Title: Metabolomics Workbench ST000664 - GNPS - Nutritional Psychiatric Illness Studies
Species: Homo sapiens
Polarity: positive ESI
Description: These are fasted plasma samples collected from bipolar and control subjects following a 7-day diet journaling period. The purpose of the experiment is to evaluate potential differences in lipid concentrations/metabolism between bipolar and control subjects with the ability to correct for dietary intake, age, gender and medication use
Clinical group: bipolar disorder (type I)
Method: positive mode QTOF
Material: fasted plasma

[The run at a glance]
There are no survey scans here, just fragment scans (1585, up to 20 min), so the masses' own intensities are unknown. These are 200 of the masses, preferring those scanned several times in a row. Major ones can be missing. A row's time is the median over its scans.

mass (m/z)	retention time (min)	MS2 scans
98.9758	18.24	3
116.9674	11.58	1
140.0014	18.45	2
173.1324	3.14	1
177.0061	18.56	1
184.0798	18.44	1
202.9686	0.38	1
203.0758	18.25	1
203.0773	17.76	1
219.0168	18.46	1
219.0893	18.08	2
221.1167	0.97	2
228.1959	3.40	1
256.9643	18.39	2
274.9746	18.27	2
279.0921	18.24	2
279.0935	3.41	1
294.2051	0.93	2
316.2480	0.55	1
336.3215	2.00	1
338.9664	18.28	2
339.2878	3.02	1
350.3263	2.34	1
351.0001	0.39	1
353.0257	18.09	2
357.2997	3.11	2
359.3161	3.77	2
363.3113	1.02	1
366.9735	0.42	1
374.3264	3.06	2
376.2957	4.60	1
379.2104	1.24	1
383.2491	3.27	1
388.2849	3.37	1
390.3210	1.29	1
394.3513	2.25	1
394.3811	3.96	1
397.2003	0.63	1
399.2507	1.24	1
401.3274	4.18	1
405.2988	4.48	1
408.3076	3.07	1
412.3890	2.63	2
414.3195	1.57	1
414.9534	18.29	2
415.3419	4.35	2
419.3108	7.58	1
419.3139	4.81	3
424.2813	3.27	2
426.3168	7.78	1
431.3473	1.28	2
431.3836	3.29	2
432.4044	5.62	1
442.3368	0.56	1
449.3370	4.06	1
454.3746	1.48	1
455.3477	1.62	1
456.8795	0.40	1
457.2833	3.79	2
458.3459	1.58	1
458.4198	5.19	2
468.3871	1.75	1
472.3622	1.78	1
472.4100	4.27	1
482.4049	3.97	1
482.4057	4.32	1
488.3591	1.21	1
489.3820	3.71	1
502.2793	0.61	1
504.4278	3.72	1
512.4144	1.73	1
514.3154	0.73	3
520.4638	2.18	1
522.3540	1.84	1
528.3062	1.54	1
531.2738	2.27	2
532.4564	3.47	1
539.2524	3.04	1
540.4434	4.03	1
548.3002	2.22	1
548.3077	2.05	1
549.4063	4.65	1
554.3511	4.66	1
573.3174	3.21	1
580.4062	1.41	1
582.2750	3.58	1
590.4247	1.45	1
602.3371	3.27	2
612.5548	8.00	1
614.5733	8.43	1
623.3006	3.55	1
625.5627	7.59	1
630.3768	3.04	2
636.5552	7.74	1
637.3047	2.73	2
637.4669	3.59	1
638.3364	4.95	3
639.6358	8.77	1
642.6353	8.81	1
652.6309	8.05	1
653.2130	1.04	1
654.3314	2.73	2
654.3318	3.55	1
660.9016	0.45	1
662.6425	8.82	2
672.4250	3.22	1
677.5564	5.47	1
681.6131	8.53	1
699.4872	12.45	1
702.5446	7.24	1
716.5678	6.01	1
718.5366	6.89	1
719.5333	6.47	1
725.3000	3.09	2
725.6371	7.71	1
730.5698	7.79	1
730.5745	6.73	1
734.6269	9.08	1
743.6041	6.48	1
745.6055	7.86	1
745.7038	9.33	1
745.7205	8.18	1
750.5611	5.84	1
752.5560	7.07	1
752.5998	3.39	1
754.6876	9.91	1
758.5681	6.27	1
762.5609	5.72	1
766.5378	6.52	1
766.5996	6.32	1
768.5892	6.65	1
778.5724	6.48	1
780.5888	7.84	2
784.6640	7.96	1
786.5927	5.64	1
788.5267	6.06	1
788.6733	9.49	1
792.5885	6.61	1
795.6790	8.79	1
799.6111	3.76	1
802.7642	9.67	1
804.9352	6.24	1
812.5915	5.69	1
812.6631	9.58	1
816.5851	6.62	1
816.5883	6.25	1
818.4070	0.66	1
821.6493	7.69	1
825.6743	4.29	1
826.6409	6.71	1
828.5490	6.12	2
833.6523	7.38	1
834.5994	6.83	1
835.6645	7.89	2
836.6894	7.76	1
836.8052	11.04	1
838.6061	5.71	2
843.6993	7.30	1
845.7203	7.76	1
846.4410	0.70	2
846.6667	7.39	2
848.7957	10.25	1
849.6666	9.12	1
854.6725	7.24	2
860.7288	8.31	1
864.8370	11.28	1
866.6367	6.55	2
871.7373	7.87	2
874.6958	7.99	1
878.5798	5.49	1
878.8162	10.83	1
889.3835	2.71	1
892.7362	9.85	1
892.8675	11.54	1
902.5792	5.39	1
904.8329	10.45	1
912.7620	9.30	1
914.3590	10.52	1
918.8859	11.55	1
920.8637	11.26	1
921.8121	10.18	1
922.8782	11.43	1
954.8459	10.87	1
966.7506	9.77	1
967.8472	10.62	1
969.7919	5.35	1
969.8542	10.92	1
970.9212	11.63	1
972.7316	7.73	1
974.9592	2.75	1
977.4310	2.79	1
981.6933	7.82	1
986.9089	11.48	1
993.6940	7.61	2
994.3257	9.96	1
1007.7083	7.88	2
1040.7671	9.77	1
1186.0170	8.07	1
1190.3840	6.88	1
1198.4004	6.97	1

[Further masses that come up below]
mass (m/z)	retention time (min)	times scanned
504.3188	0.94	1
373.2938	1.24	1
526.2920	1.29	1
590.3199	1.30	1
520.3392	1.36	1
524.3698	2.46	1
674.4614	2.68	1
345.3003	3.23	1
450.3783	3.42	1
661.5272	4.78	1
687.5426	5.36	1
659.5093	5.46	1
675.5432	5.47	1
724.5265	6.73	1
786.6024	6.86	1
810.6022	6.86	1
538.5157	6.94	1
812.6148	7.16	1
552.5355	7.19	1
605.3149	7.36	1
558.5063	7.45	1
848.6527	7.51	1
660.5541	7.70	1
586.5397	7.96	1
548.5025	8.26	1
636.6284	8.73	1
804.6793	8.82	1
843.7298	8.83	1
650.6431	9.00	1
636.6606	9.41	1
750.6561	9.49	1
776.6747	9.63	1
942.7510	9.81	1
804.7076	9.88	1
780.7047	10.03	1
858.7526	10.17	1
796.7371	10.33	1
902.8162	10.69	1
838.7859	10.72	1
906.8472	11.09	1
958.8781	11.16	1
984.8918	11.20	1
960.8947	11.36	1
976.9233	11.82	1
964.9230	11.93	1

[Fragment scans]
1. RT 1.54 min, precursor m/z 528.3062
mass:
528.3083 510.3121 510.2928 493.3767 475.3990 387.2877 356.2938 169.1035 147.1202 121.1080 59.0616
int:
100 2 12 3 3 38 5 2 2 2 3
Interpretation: Fragments are those of a lysophosphatidylethanolamine. Mass fits LPE 22:5, C27H46NO7P, as [M+H]+.

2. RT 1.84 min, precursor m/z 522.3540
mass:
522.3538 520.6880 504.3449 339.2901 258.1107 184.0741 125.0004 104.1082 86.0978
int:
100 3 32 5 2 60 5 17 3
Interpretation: Level 3: LPC 18:1 | C26H52NO7P | [M+H]+.
Peaks: 86.0978 C5H12N+; 104.1082 C5H14NO+; 125.0004 C2H6O4P+; 184.0741 C5H15NO4P+; 258.1107 C8H21NO6P+; 339.2901 C21H39O3+ (C5H14NO4P lost); 504.3449 C26H51NO6P+ (H2O lost); 522.3538 C26H53NO7P+ precursor

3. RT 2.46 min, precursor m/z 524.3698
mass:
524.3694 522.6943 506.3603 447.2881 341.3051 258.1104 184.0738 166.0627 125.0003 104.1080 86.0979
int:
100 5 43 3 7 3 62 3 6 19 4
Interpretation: Fragments are those of a lysophosphatidylcholine. Mass fits LPC 18:0, C26H54NO7P, as [M+H]+.
Peaks: 104.1080 C5H14NO+; 125.0003 C2H6O4P+; 166.0627 C5H13NO3P+; 184.0738 C5H15NO4P+; 258.1104 C8H21NO6P+; 341.3051 C21H41O3+ (C5H14NO4P lost); 447.2881 C23H44O6P+; 506.3603 C26H53NO6P+ (H2O lost); 524.3694 C26H55NO7P+ precursor

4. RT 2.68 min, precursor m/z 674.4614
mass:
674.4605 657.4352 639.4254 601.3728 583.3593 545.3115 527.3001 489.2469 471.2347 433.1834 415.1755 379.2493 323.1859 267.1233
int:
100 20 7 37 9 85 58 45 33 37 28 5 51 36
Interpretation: Likely CC(C)(C)c1cc(CCC(=O)OCC(CO)(CO)COC(=O)CCc2cc(C(C)(C)C)c(O)c(C(C)(C)C)c2)cc(C(C)(C)C)c1O (C39H60O8, [M+NH4]+).
Candidates for C39H60O8 [M+NH4]+, with the chance of each: 0.71 CC(C)(C)c1cc(CCC(=O)OCC(CO)(CO)COC(=O)CCc2cc(C(C)(C)C)c(O)c(C(C)(C)C)c2)cc(C(C)(C)C)c1O; 0.29 other
Peaks: 267.1233 C14H19O5+; 323.1859 C18H27O5+; 379.2493 C22H35O5+; 489.2469 C27H37O8+ (C12H27N lost); 545.3115 C31H45O8+ (C8H19N lost); 601.3728 C35H53O8+ (C4H11N lost); 639.4254 C39H59O7+ (H2O + NH3 lost); 657.4352 C39H61O8+ (NH3 lost); 674.4605 C39H64NO8+ precursor

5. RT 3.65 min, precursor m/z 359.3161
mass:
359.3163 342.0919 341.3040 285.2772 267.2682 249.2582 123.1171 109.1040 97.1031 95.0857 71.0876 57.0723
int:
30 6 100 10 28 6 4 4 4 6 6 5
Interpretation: Likely the lipid MG 18:0 (C21H42O4, [M+H]+).
Peaks: 95.0857 C7H11+; 123.1171 C9H15+; 249.2582 C18H33+; 267.2682 C18H35O+ (C3H8O3 lost); 341.3040 C21H41O3+ (H2O lost); 359.3163 C21H43O4+ precursor

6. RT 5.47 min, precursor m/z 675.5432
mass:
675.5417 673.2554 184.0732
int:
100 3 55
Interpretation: Likely the lipid SM 32:1;O2 (C37H75N2O6P, [M+H]+). Another ion of the same compound would help confirm this.
Peaks: 184.0732 C5H15NO4P+; 675.5417 C37H76N2O6P+ precursor

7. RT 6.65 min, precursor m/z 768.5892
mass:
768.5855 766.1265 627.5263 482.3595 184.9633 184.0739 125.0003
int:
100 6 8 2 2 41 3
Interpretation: [M+H]+ of PC O-36:4, C44H82NO7P (rule-based lipid annotation).
Peaks: 125.0003 C2H6O4P+; 184.0739 C5H15NO4P+; 482.3595 C24H53NO6P+; 768.5855 C44H83NO7P+ precursor

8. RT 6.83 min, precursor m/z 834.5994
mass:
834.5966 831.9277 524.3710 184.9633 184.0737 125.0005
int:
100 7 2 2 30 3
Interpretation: Fragments are those of a phosphatidylcholine. Mass fits PC 40:6, C48H84NO8P, as [M+H]+.
Peaks: 125.0005 C2H6O4P+; 184.0737 C5H15NO4P+; 524.3710 C26H55NO7P+; 834.5966 C48H85NO8P+ precursor

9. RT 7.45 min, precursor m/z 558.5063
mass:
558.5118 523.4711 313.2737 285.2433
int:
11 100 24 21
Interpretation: Fragments are those of a diacylglycerol. Mass fits DG 14:0_16:0, C33H64O5, as [M+NH4]+.
Peaks: 285.2433 C17H33O3+; 313.2737 C19H37O3+; 523.4711 C33H63O4+ (H2O + NH3 lost); 558.5118 C33H68NO5+ precursor

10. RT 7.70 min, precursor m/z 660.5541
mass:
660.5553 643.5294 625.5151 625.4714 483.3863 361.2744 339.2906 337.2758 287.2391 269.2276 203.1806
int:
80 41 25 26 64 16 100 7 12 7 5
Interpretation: Fragments are those of a diacylglycerol. Mass fits DG 18:1_20:4, C41H70O5, as [M+NH4]+.
Peaks: 203.1806 C15H23+; 269.2276 C20H29+; 287.2391 C20H31O+; 337.2758 C21H37O3+; 339.2906 C21H39O3+; 361.2744 C23H37O3+; 643.5294 C41H71O5+ (NH3 lost); 660.5553 C41H74NO5+ precursor

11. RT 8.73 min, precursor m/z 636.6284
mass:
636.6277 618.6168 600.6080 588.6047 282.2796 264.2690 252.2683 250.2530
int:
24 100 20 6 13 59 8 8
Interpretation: Level 3: Cer 18:1;O2/23:0 | C41H81NO3 | [M+H]+.
Peaks: 250.2530 C17H32N+; 252.2683 C17H34N+; 264.2690 C18H34N+; 282.2796 C18H36NO+; 600.6080 C41H78NO+ (2 H2O lost); 618.6168 C41H80NO2+ (H2O lost); 636.6277 C41H82NO3+ precursor

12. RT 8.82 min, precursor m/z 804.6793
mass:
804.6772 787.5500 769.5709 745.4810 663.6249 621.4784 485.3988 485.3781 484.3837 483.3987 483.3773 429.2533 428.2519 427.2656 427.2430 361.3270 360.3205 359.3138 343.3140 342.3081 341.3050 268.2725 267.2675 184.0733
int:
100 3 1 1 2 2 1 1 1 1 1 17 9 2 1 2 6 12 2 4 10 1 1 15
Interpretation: Lipid: PC O-38:0 (C46H94NO7P, [M+H]+).
Peaks: 184.0733 C5H15NO4P+; 267.2675 C18H35O+; 341.3050 C21H41O3+; 804.6772 C46H95NO7P+ precursor

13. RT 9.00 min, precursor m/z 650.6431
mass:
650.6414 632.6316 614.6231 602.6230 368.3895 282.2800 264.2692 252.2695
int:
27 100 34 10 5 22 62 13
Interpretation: Lipid: Cer 18:1;O2/24:0 (C42H83NO3, [M+H]+).
Peaks: 252.2695 C17H34N+; 264.2692 C18H34N+; 282.2800 C18H36NO+; 368.3895 C24H50NO+; 602.6230 C41H80NO+ (CH4O2 lost); 614.6231 C42H80NO+ (2 H2O lost); 632.6316 C42H82NO2+ (H2O lost); 650.6414 C42H84NO3+ precursor

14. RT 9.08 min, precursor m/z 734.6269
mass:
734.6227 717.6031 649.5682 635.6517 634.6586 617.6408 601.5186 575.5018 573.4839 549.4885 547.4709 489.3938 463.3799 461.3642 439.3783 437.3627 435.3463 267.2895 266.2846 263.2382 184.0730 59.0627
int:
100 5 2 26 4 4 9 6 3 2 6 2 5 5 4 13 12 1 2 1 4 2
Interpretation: [M+NH4]+ of TG 42:3, C45H80O6 (rule-based lipid annotation).
Peaks: 263.2382 C18H31O+; 266.2846 C18H36N+; 435.3463 C27H47O4+; 437.3627 C27H49O4+; 439.3783 C27H51O4+; 461.3642 C29H49O4+; 463.3799 C29H51O4+; 489.3938 C31H53O4+; 547.4709 C35H63O4+ (C10H21NO2 lost); 549.4885 C35H65O4+ (C10H19NO2 lost); 575.5018 C37H67O4+ (C8H17NO2 lost); 601.5186 C39H69O4+ (C6H15NO2 lost); 717.6031 C45H81O6+ (NH3 lost)

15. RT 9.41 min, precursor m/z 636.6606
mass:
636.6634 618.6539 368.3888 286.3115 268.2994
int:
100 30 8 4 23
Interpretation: [M+H]+ of C42H85NO2; a weak lead is N-[(2S,3R)-3-hydroxyoctadecan-2-yl]tetracosanamide, CCCCCCCCCCCCCCCCCCCCCCCC(=O)NC(C)C(O)CCCCCCCCCCCCCCC or something close to it.
Peaks: 268.2994 C18H38N+; 286.3115 C18H40NO+; 368.3888 C24H50NO+; 618.6539 C42H84NO+ (H2O lost); 636.6634 C42H86NO2+ precursor

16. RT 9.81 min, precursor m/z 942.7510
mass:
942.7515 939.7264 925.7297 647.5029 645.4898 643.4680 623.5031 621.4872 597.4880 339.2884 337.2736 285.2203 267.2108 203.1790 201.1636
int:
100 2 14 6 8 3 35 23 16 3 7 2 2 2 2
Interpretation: triacylglycerol; TG 58:11; C61H96O6; [M+NH4]+. Sum composition; the individual chains are not resolved.
Peaks: 201.1636 C15H21+; 203.1790 C15H23+; 267.2108 C20H27+; 285.2203 C20H29O+; 337.2736 C21H37O3+; 339.2884 C21H39O3+; 597.4880 C39H65O4+; 621.4872 C41H65O4+; 623.5031 C41H67O4+; 645.4898 C43H65O4+; 647.5029 C43H67O4+; 925.7297 C61H97O6+ (NH3 lost); 942.7515 C61H100NO6+ precursor

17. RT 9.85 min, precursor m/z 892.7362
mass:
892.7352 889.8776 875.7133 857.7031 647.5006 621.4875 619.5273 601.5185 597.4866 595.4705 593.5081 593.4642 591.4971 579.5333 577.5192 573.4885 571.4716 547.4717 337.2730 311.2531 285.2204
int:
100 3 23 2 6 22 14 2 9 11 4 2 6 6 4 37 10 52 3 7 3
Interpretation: [M+NH4]+ of TG 54:8, C57H94O6 (rule-based lipid annotation).
Peaks: 285.2204 C20H29O+; 337.2730 C21H37O3+; 547.4717 C35H63O4+; 571.4716 C37H63O4+; 573.4885 C37H65O4+; 577.5192 C37H69O4+; 579.5333 C37H71O4+; 591.4971 C37H67O5+; 595.4705 C39H63O4+; 597.4866 C39H65O4+; 601.5185 C39H69O4+; 619.5273 C39H71O5+; 621.4875 C41H65O4+; 647.5006 C43H67O4+; 857.7031 C57H93O5+ (H2O + NH3 lost); 875.7133 C57H95O6+ (NH3 lost); 892.7352 C57H98NO6+ precursor

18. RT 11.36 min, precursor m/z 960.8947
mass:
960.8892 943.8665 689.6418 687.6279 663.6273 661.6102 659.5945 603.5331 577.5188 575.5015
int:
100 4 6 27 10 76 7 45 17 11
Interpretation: [M+NH4]+ of TG 58:2, C61H114O6 (rule-based lipid annotation).
Peaks: 575.5015 C37H67O4+; 577.5188 C37H69O4+; 603.5331 C39H71O4+; 659.5945 C43H79O4+; 661.6102 C43H81O4+; 663.6273 C43H83O4+; 687.6279 C45H83O4+; 689.6418 C45H85O4+; 943.8665 C61H115O6+ (NH3 lost); 960.8892 C61H118NO6+ precursor

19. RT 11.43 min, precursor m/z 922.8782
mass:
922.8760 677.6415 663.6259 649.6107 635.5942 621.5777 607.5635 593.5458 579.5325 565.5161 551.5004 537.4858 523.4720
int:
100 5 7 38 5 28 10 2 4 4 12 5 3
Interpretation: Lipid: TG 55:0 (C58H112O6, [M+NH4]+). Sum composition; the individual chains are not resolved.
Peaks: 523.4720 C33H63O4+; 537.4858 C34H65O4+; 579.5325 C37H71O4+; 607.5635 C39H75O4+; 649.6107 C42H81O4+; 663.6259 C43H83O4+; 677.6415 C44H85O4+; 922.8760 C58H116NO6+ precursor

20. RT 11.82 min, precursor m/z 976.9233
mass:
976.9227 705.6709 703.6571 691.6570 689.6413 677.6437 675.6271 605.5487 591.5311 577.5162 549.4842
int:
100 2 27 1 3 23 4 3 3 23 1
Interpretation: Level 3: TG 59:1 | C62H118O6 | [M+NH4]+.
Peaks: 605.5487 C39H73O4+; 675.6271 C44H83O4+; 677.6437 C44H85O4+; 689.6413 C45H85O4+; 691.6570 C45H87O4+; 703.6571 C46H87O4+; 976.9227 C62H122NO6+ precursor

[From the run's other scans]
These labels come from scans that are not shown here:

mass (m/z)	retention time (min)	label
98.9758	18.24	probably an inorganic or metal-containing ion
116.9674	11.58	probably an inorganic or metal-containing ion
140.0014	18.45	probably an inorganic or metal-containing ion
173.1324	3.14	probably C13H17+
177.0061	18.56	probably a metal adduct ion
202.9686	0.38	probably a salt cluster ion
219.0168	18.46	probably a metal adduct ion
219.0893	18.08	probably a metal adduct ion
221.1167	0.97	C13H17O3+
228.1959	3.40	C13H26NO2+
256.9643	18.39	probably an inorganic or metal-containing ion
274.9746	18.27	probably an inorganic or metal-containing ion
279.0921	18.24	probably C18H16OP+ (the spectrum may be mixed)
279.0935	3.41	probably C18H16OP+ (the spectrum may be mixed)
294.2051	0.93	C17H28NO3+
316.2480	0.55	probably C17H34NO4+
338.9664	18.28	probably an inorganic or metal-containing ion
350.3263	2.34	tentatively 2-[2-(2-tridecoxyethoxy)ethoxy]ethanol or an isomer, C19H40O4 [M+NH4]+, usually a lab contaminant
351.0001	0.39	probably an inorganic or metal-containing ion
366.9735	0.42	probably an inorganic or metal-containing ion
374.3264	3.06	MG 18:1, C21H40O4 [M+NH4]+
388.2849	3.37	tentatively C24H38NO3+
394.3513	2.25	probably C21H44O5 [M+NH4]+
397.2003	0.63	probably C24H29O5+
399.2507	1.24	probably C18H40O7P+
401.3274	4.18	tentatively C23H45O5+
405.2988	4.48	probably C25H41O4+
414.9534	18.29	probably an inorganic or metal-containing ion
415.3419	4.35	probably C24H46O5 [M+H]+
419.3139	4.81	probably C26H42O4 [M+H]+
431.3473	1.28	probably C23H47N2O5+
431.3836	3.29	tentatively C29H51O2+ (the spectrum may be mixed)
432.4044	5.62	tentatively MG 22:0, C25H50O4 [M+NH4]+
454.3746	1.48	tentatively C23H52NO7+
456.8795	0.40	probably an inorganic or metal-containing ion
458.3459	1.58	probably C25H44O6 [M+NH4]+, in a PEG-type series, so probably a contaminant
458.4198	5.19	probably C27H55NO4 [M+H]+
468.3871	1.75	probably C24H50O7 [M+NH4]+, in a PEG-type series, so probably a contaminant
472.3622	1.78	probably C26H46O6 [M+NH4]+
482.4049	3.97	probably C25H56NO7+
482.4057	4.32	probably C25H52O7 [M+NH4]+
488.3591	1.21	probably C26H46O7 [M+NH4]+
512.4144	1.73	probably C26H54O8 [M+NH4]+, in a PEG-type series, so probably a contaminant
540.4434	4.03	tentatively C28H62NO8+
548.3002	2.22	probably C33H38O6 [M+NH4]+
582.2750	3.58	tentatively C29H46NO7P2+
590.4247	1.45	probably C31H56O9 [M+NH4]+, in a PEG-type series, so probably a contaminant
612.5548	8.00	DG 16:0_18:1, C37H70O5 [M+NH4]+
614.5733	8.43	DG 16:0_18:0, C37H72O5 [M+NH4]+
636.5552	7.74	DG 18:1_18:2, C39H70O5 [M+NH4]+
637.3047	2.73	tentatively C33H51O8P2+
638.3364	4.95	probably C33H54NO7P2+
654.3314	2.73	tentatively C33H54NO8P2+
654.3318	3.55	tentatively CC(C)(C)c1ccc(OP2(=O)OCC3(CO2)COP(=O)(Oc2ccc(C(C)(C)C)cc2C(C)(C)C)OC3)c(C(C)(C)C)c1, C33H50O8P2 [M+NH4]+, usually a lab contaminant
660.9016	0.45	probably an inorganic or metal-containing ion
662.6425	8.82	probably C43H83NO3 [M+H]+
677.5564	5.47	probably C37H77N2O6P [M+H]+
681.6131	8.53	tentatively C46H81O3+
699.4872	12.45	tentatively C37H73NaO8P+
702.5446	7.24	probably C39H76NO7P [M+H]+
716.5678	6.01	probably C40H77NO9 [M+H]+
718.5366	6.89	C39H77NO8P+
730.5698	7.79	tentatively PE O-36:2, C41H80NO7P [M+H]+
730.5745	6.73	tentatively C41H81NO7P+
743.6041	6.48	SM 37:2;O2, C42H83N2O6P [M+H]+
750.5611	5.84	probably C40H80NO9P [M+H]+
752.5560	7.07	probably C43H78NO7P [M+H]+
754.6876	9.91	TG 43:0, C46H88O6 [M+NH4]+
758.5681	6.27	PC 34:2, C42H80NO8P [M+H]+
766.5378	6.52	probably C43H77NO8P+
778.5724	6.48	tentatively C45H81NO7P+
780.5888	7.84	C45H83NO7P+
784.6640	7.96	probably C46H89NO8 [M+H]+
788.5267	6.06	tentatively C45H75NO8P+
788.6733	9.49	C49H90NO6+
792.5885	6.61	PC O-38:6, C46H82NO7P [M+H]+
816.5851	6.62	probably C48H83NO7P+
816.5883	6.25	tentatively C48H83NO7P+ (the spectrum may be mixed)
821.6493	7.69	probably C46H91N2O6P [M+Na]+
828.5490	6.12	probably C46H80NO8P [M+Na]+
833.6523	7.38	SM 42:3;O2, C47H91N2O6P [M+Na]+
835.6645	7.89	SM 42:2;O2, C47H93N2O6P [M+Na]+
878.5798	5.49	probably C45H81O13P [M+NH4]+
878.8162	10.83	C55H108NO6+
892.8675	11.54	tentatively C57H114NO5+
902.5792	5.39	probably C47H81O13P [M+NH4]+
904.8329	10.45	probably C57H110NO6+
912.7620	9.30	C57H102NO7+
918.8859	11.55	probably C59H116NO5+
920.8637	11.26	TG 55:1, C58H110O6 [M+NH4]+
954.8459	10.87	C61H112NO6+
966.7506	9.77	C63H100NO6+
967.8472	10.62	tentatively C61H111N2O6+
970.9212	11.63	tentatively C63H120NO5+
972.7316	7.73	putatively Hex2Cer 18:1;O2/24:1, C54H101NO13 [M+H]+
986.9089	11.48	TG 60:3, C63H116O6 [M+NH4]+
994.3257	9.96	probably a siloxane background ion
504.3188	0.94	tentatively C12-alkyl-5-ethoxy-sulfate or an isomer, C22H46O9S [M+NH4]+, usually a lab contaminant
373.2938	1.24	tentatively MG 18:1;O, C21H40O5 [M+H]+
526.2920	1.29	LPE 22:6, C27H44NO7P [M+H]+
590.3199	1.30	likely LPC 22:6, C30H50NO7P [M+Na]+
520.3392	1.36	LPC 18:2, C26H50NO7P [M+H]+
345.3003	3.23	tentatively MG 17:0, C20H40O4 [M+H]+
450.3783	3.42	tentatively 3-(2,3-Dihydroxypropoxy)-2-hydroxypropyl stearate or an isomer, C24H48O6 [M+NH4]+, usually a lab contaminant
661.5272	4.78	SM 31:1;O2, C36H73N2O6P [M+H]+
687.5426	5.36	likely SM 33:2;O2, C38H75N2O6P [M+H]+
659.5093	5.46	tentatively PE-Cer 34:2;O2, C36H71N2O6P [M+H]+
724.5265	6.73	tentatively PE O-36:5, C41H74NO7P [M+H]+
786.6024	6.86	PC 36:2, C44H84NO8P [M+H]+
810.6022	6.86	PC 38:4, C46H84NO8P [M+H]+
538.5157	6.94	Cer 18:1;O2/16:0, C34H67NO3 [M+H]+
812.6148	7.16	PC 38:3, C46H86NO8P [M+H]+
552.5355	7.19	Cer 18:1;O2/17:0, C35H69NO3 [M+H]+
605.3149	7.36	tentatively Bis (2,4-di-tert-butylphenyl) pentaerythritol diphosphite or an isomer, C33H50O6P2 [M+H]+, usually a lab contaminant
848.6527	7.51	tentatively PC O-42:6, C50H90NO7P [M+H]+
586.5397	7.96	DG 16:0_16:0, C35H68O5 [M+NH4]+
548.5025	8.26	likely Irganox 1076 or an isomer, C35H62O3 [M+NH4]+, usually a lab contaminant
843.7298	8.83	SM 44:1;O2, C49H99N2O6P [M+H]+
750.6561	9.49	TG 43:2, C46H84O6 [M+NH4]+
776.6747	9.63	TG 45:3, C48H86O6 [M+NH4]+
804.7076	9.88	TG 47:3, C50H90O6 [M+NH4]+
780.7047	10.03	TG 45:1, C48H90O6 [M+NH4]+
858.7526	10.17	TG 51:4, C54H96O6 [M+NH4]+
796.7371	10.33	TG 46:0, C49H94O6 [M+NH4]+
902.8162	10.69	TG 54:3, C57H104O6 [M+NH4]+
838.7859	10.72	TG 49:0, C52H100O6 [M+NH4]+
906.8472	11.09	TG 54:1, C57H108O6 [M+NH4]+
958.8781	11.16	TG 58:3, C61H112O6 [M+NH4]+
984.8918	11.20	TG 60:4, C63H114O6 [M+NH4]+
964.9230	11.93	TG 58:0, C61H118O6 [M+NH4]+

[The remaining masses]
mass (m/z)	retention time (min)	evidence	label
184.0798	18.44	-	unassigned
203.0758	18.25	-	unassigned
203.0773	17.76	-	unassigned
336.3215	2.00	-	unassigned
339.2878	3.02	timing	probably [M+H-H2O]+ of the molecule that gives 374.3264 (MG 18:1)
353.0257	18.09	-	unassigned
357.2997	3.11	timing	probably [M+H]+ of the molecule that gives 374.3264 (MG 18:1)
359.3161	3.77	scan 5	likely MG 18:0, C21H42O4 [M+H]+
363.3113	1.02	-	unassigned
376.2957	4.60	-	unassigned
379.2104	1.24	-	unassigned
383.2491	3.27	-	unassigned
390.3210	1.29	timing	probably [M+NH4]+ of the molecule that gives 373.2938 (tentatively MG 18:1;O)
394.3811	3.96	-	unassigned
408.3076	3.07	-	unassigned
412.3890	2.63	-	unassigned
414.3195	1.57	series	likely a PEG-type polymer or detergent, one of a series with steps of C2H4O
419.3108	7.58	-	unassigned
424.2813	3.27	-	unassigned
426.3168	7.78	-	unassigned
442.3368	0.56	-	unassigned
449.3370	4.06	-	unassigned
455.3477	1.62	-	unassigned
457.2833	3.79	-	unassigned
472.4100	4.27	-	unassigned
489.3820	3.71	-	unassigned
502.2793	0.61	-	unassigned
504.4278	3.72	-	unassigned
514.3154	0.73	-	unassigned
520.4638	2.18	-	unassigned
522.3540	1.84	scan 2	LPC 18:1, C26H52NO7P [M+H]+
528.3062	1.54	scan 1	LPE 22:5, C27H46NO7P [M+H]+
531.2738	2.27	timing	probably [M+H]+ of the molecule that gives 548.3002 (C33H38O6)
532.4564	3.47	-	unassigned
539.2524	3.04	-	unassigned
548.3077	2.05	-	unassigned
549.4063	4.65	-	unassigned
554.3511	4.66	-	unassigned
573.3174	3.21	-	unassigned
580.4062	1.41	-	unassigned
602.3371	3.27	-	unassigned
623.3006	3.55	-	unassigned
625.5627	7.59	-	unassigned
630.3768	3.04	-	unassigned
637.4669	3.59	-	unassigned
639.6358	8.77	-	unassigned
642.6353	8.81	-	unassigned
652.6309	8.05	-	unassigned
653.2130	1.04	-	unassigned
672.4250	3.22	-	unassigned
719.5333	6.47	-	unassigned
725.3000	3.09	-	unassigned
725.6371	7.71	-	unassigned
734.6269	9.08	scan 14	TG 42:3, C45H80O6 [M+NH4]+
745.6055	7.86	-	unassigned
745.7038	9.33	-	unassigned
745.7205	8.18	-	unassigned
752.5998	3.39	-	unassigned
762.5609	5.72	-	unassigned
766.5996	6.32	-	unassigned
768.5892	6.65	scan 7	PC O-36:4, C44H82NO7P [M+H]+
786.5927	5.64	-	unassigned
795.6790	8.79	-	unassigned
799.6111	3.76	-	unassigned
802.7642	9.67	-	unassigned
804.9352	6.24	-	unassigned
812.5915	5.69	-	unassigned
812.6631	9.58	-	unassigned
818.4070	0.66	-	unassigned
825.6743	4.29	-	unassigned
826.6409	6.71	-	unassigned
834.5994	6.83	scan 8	PC 40:6, C48H84NO8P [M+H]+
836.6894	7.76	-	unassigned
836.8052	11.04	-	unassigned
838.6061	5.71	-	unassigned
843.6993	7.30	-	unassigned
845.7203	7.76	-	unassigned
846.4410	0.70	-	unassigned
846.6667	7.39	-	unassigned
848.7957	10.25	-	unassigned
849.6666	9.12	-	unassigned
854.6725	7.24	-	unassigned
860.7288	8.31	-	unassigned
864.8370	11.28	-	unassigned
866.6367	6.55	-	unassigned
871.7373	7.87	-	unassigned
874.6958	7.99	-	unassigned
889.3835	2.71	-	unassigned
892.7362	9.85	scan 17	TG 54:8, C57H94O6 [M+NH4]+
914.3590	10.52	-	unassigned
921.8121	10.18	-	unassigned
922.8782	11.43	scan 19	TG 55:0, C58H112O6 [M+NH4]+
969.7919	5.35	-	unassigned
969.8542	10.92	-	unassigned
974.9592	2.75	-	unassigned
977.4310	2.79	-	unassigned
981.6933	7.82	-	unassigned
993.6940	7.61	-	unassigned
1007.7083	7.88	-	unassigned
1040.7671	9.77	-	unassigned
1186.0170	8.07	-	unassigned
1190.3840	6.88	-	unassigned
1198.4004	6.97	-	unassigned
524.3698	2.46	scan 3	LPC 18:0, C26H54NO7P [M+H]+
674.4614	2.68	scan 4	likely CC(C)(C)c1cc(CCC(=O)OCC(CO)(CO)COC(=O)CCc2cc(C(C)(C)C)c(O)c(C(C)(C)C)c2)cc(C(C)(C)C)c1O, C39H60O8 [M+NH4]+, usually a lab contaminant
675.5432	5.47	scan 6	likely SM 32:1;O2, C37H75N2O6P [M+H]+
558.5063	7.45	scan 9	DG 14:0_16:0, C33H64O5 [M+NH4]+
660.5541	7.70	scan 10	DG 18:1_20:4, C41H70O5 [M+NH4]+
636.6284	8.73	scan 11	Cer 18:1;O2/23:0, C41H81NO3 [M+H]+
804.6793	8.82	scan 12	PC O-38:0, C46H94NO7P [M+H]+
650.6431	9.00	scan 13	Cer 18:1;O2/24:0, C42H83NO3 [M+H]+
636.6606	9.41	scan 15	tentatively N-[(2S,3R)-3-hydroxyoctadecan-2-yl]tetracosanamide or an isomer, C42H85NO2 [M+H]+
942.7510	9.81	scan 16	TG 58:11, C61H96O6 [M+NH4]+
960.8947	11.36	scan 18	TG 58:2, C61H114O6 [M+NH4]+
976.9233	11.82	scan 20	TG 59:1, C62H118O6 [M+NH4]+

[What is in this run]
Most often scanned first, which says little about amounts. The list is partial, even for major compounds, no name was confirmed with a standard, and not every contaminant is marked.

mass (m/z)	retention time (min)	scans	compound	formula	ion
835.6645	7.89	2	SM 42:2;O2	C47H93N2O6P	[M+Na]+
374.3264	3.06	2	MG 18:1	C21H40O4	[M+NH4]+
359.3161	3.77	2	likely MG 18:0	C21H42O4	[M+H]+
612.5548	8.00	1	DG 16:0_18:1	C37H70O5	[M+NH4]+
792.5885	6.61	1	PC O-38:6	C46H82NO7P	[M+H]+
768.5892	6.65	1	PC O-36:4	C44H82NO7P	[M+H]+
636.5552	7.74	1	DG 18:1_18:2	C39H70O5	[M+NH4]+
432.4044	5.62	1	tentatively MG 22:0	C25H50O4	[M+NH4]+
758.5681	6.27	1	PC 34:2	C42H80NO8P	[M+H]+
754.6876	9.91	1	TG 43:0	C46H88O6	[M+NH4]+
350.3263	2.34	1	tentatively 2-[2-(2-tridecoxyethoxy)ethoxy]ethanol or an isomer, usually a lab contaminant	C19H40O4	[M+NH4]+
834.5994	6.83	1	PC 40:6	C48H84NO8P	[M+H]+
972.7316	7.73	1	putatively Hex2Cer 18:1;O2/24:1	C54H101NO13	[M+H]+
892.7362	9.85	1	TG 54:8	C57H94O6	[M+NH4]+
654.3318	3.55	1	tentatively CC(C)(C)c1ccc(OP2(=O)OCC3(CO2)COP(=O)(Oc2ccc(C(C)(C)C)cc2C(C)(C)C)OC3)c(C(C)(C)C)c1, usually a lab contaminant	C33H50O8P2	[M+NH4]+
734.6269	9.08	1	TG 42:3	C45H80O6	[M+NH4]+
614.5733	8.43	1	DG 16:0_18:0	C37H72O5	[M+NH4]+
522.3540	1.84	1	LPC 18:1	C26H52NO7P	[M+H]+
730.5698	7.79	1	tentatively PE O-36:2	C41H80NO7P	[M+H]+
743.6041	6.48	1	SM 37:2;O2	C42H83N2O6P	[M+H]+
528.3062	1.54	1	LPE 22:5	C27H46NO7P	[M+H]+
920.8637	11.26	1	TG 55:1	C58H110O6	[M+NH4]+
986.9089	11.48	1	TG 60:3	C63H116O6	[M+NH4]+
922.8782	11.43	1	TG 55:0	C58H112O6	[M+NH4]+
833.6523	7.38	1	SM 42:3;O2	C47H91N2O6P	[M+Na]+
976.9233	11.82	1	TG 59:1	C62H118O6	[M+NH4]+
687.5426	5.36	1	likely SM 33:2;O2	C38H75N2O6P	[M+H]+
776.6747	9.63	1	TG 45:3	C48H86O6	[M+NH4]+
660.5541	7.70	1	DG 18:1_20:4	C41H70O5	[M+NH4]+
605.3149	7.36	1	tentatively Bis (2,4-di-tert-butylphenyl) pentaerythritol diphosphite or an isomer, usually a lab contaminant	C33H50O6P2	[M+H]+
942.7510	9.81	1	TG 58:11	C61H96O6	[M+NH4]+
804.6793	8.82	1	PC O-38:0	C46H94NO7P	[M+H]+
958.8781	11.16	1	TG 58:3	C61H112O6	[M+NH4]+
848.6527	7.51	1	tentatively PC O-42:6	C50H90NO7P	[M+H]+
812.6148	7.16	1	PC 38:3	C46H86NO8P	[M+H]+
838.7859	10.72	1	TG 49:0	C52H100O6	[M+NH4]+
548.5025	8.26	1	likely Irganox 1076 or an isomer, usually a lab contaminant	C35H62O3	[M+NH4]+
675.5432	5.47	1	likely SM 32:1;O2	C37H75N2O6P	[M+H]+
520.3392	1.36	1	LPC 18:2	C26H50NO7P	[M+H]+
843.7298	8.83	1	SM 44:1;O2	C49H99N2O6P	[M+H]+
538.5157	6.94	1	Cer 18:1;O2/16:0	C34H67NO3	[M+H]+
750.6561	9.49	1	TG 43:2	C46H84O6	[M+NH4]+
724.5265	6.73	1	tentatively PE O-36:5	C41H74NO7P	[M+H]+
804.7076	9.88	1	TG 47:3	C50H90O6	[M+NH4]+
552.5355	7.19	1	Cer 18:1;O2/17:0	C35H69NO3	[M+H]+
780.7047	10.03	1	TG 45:1	C48H90O6	[M+NH4]+
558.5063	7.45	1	DG 14:0_16:0	C33H64O5	[M+NH4]+
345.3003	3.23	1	tentatively MG 17:0	C20H40O4	[M+H]+
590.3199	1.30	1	likely LPC 22:6	C30H50NO7P	[M+Na]+
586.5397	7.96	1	DG 16:0_16:0	C35H68O5	[M+NH4]+
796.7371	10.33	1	TG 46:0	C49H94O6	[M+NH4]+
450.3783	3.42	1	tentatively 3-(2,3-Dihydroxypropoxy)-2-hydroxypropyl stearate or an isomer, usually a lab contaminant	C24H48O6	[M+NH4]+
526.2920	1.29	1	LPE 22:6	C27H44NO7P	[M+H]+
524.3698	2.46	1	LPC 18:0	C26H54NO7P	[M+H]+
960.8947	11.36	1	TG 58:2	C61H114O6	[M+NH4]+
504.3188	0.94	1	tentatively C12-alkyl-5-ethoxy-sulfate or an isomer, usually a lab contaminant	C22H46O9S	[M+NH4]+
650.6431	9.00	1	Cer 18:1;O2/24:0	C42H83NO3	[M+H]+
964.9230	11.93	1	TG 58:0	C61H118O6	[M+NH4]+
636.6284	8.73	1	Cer 18:1;O2/23:0	C41H81NO3	[M+H]+
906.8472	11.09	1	TG 54:1	C57H108O6	[M+NH4]+
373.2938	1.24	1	tentatively MG 18:1;O	C21H40O5	[M+H]+
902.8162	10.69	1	TG 54:3	C57H104O6	[M+NH4]+
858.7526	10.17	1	TG 51:4	C54H96O6	[M+NH4]+
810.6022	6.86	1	PC 38:4	C46H84NO8P	[M+H]+
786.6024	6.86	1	PC 36:2	C44H84NO8P	[M+H]+
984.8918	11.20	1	TG 60:4	C63H114O6	[M+NH4]+
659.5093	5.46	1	tentatively PE-Cer 34:2;O2	C36H71N2O6P	[M+H]+
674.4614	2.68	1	likely CC(C)(C)c1cc(CCC(=O)OCC(CO)(CO)COC(=O)CCc2cc(C(C)(C)C)c(O)c(C(C)(C)C)c2)cc(C(C)(C)C)c1O, usually a lab contaminant	C39H60O8	[M+NH4]+
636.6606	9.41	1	tentatively N-[(2S,3R)-3-hydroxyoctadecan-2-yl]tetracosanamide or an isomer	C42H85NO2	[M+H]+
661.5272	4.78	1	SM 31:1;O2	C36H73N2O6P	[M+H]+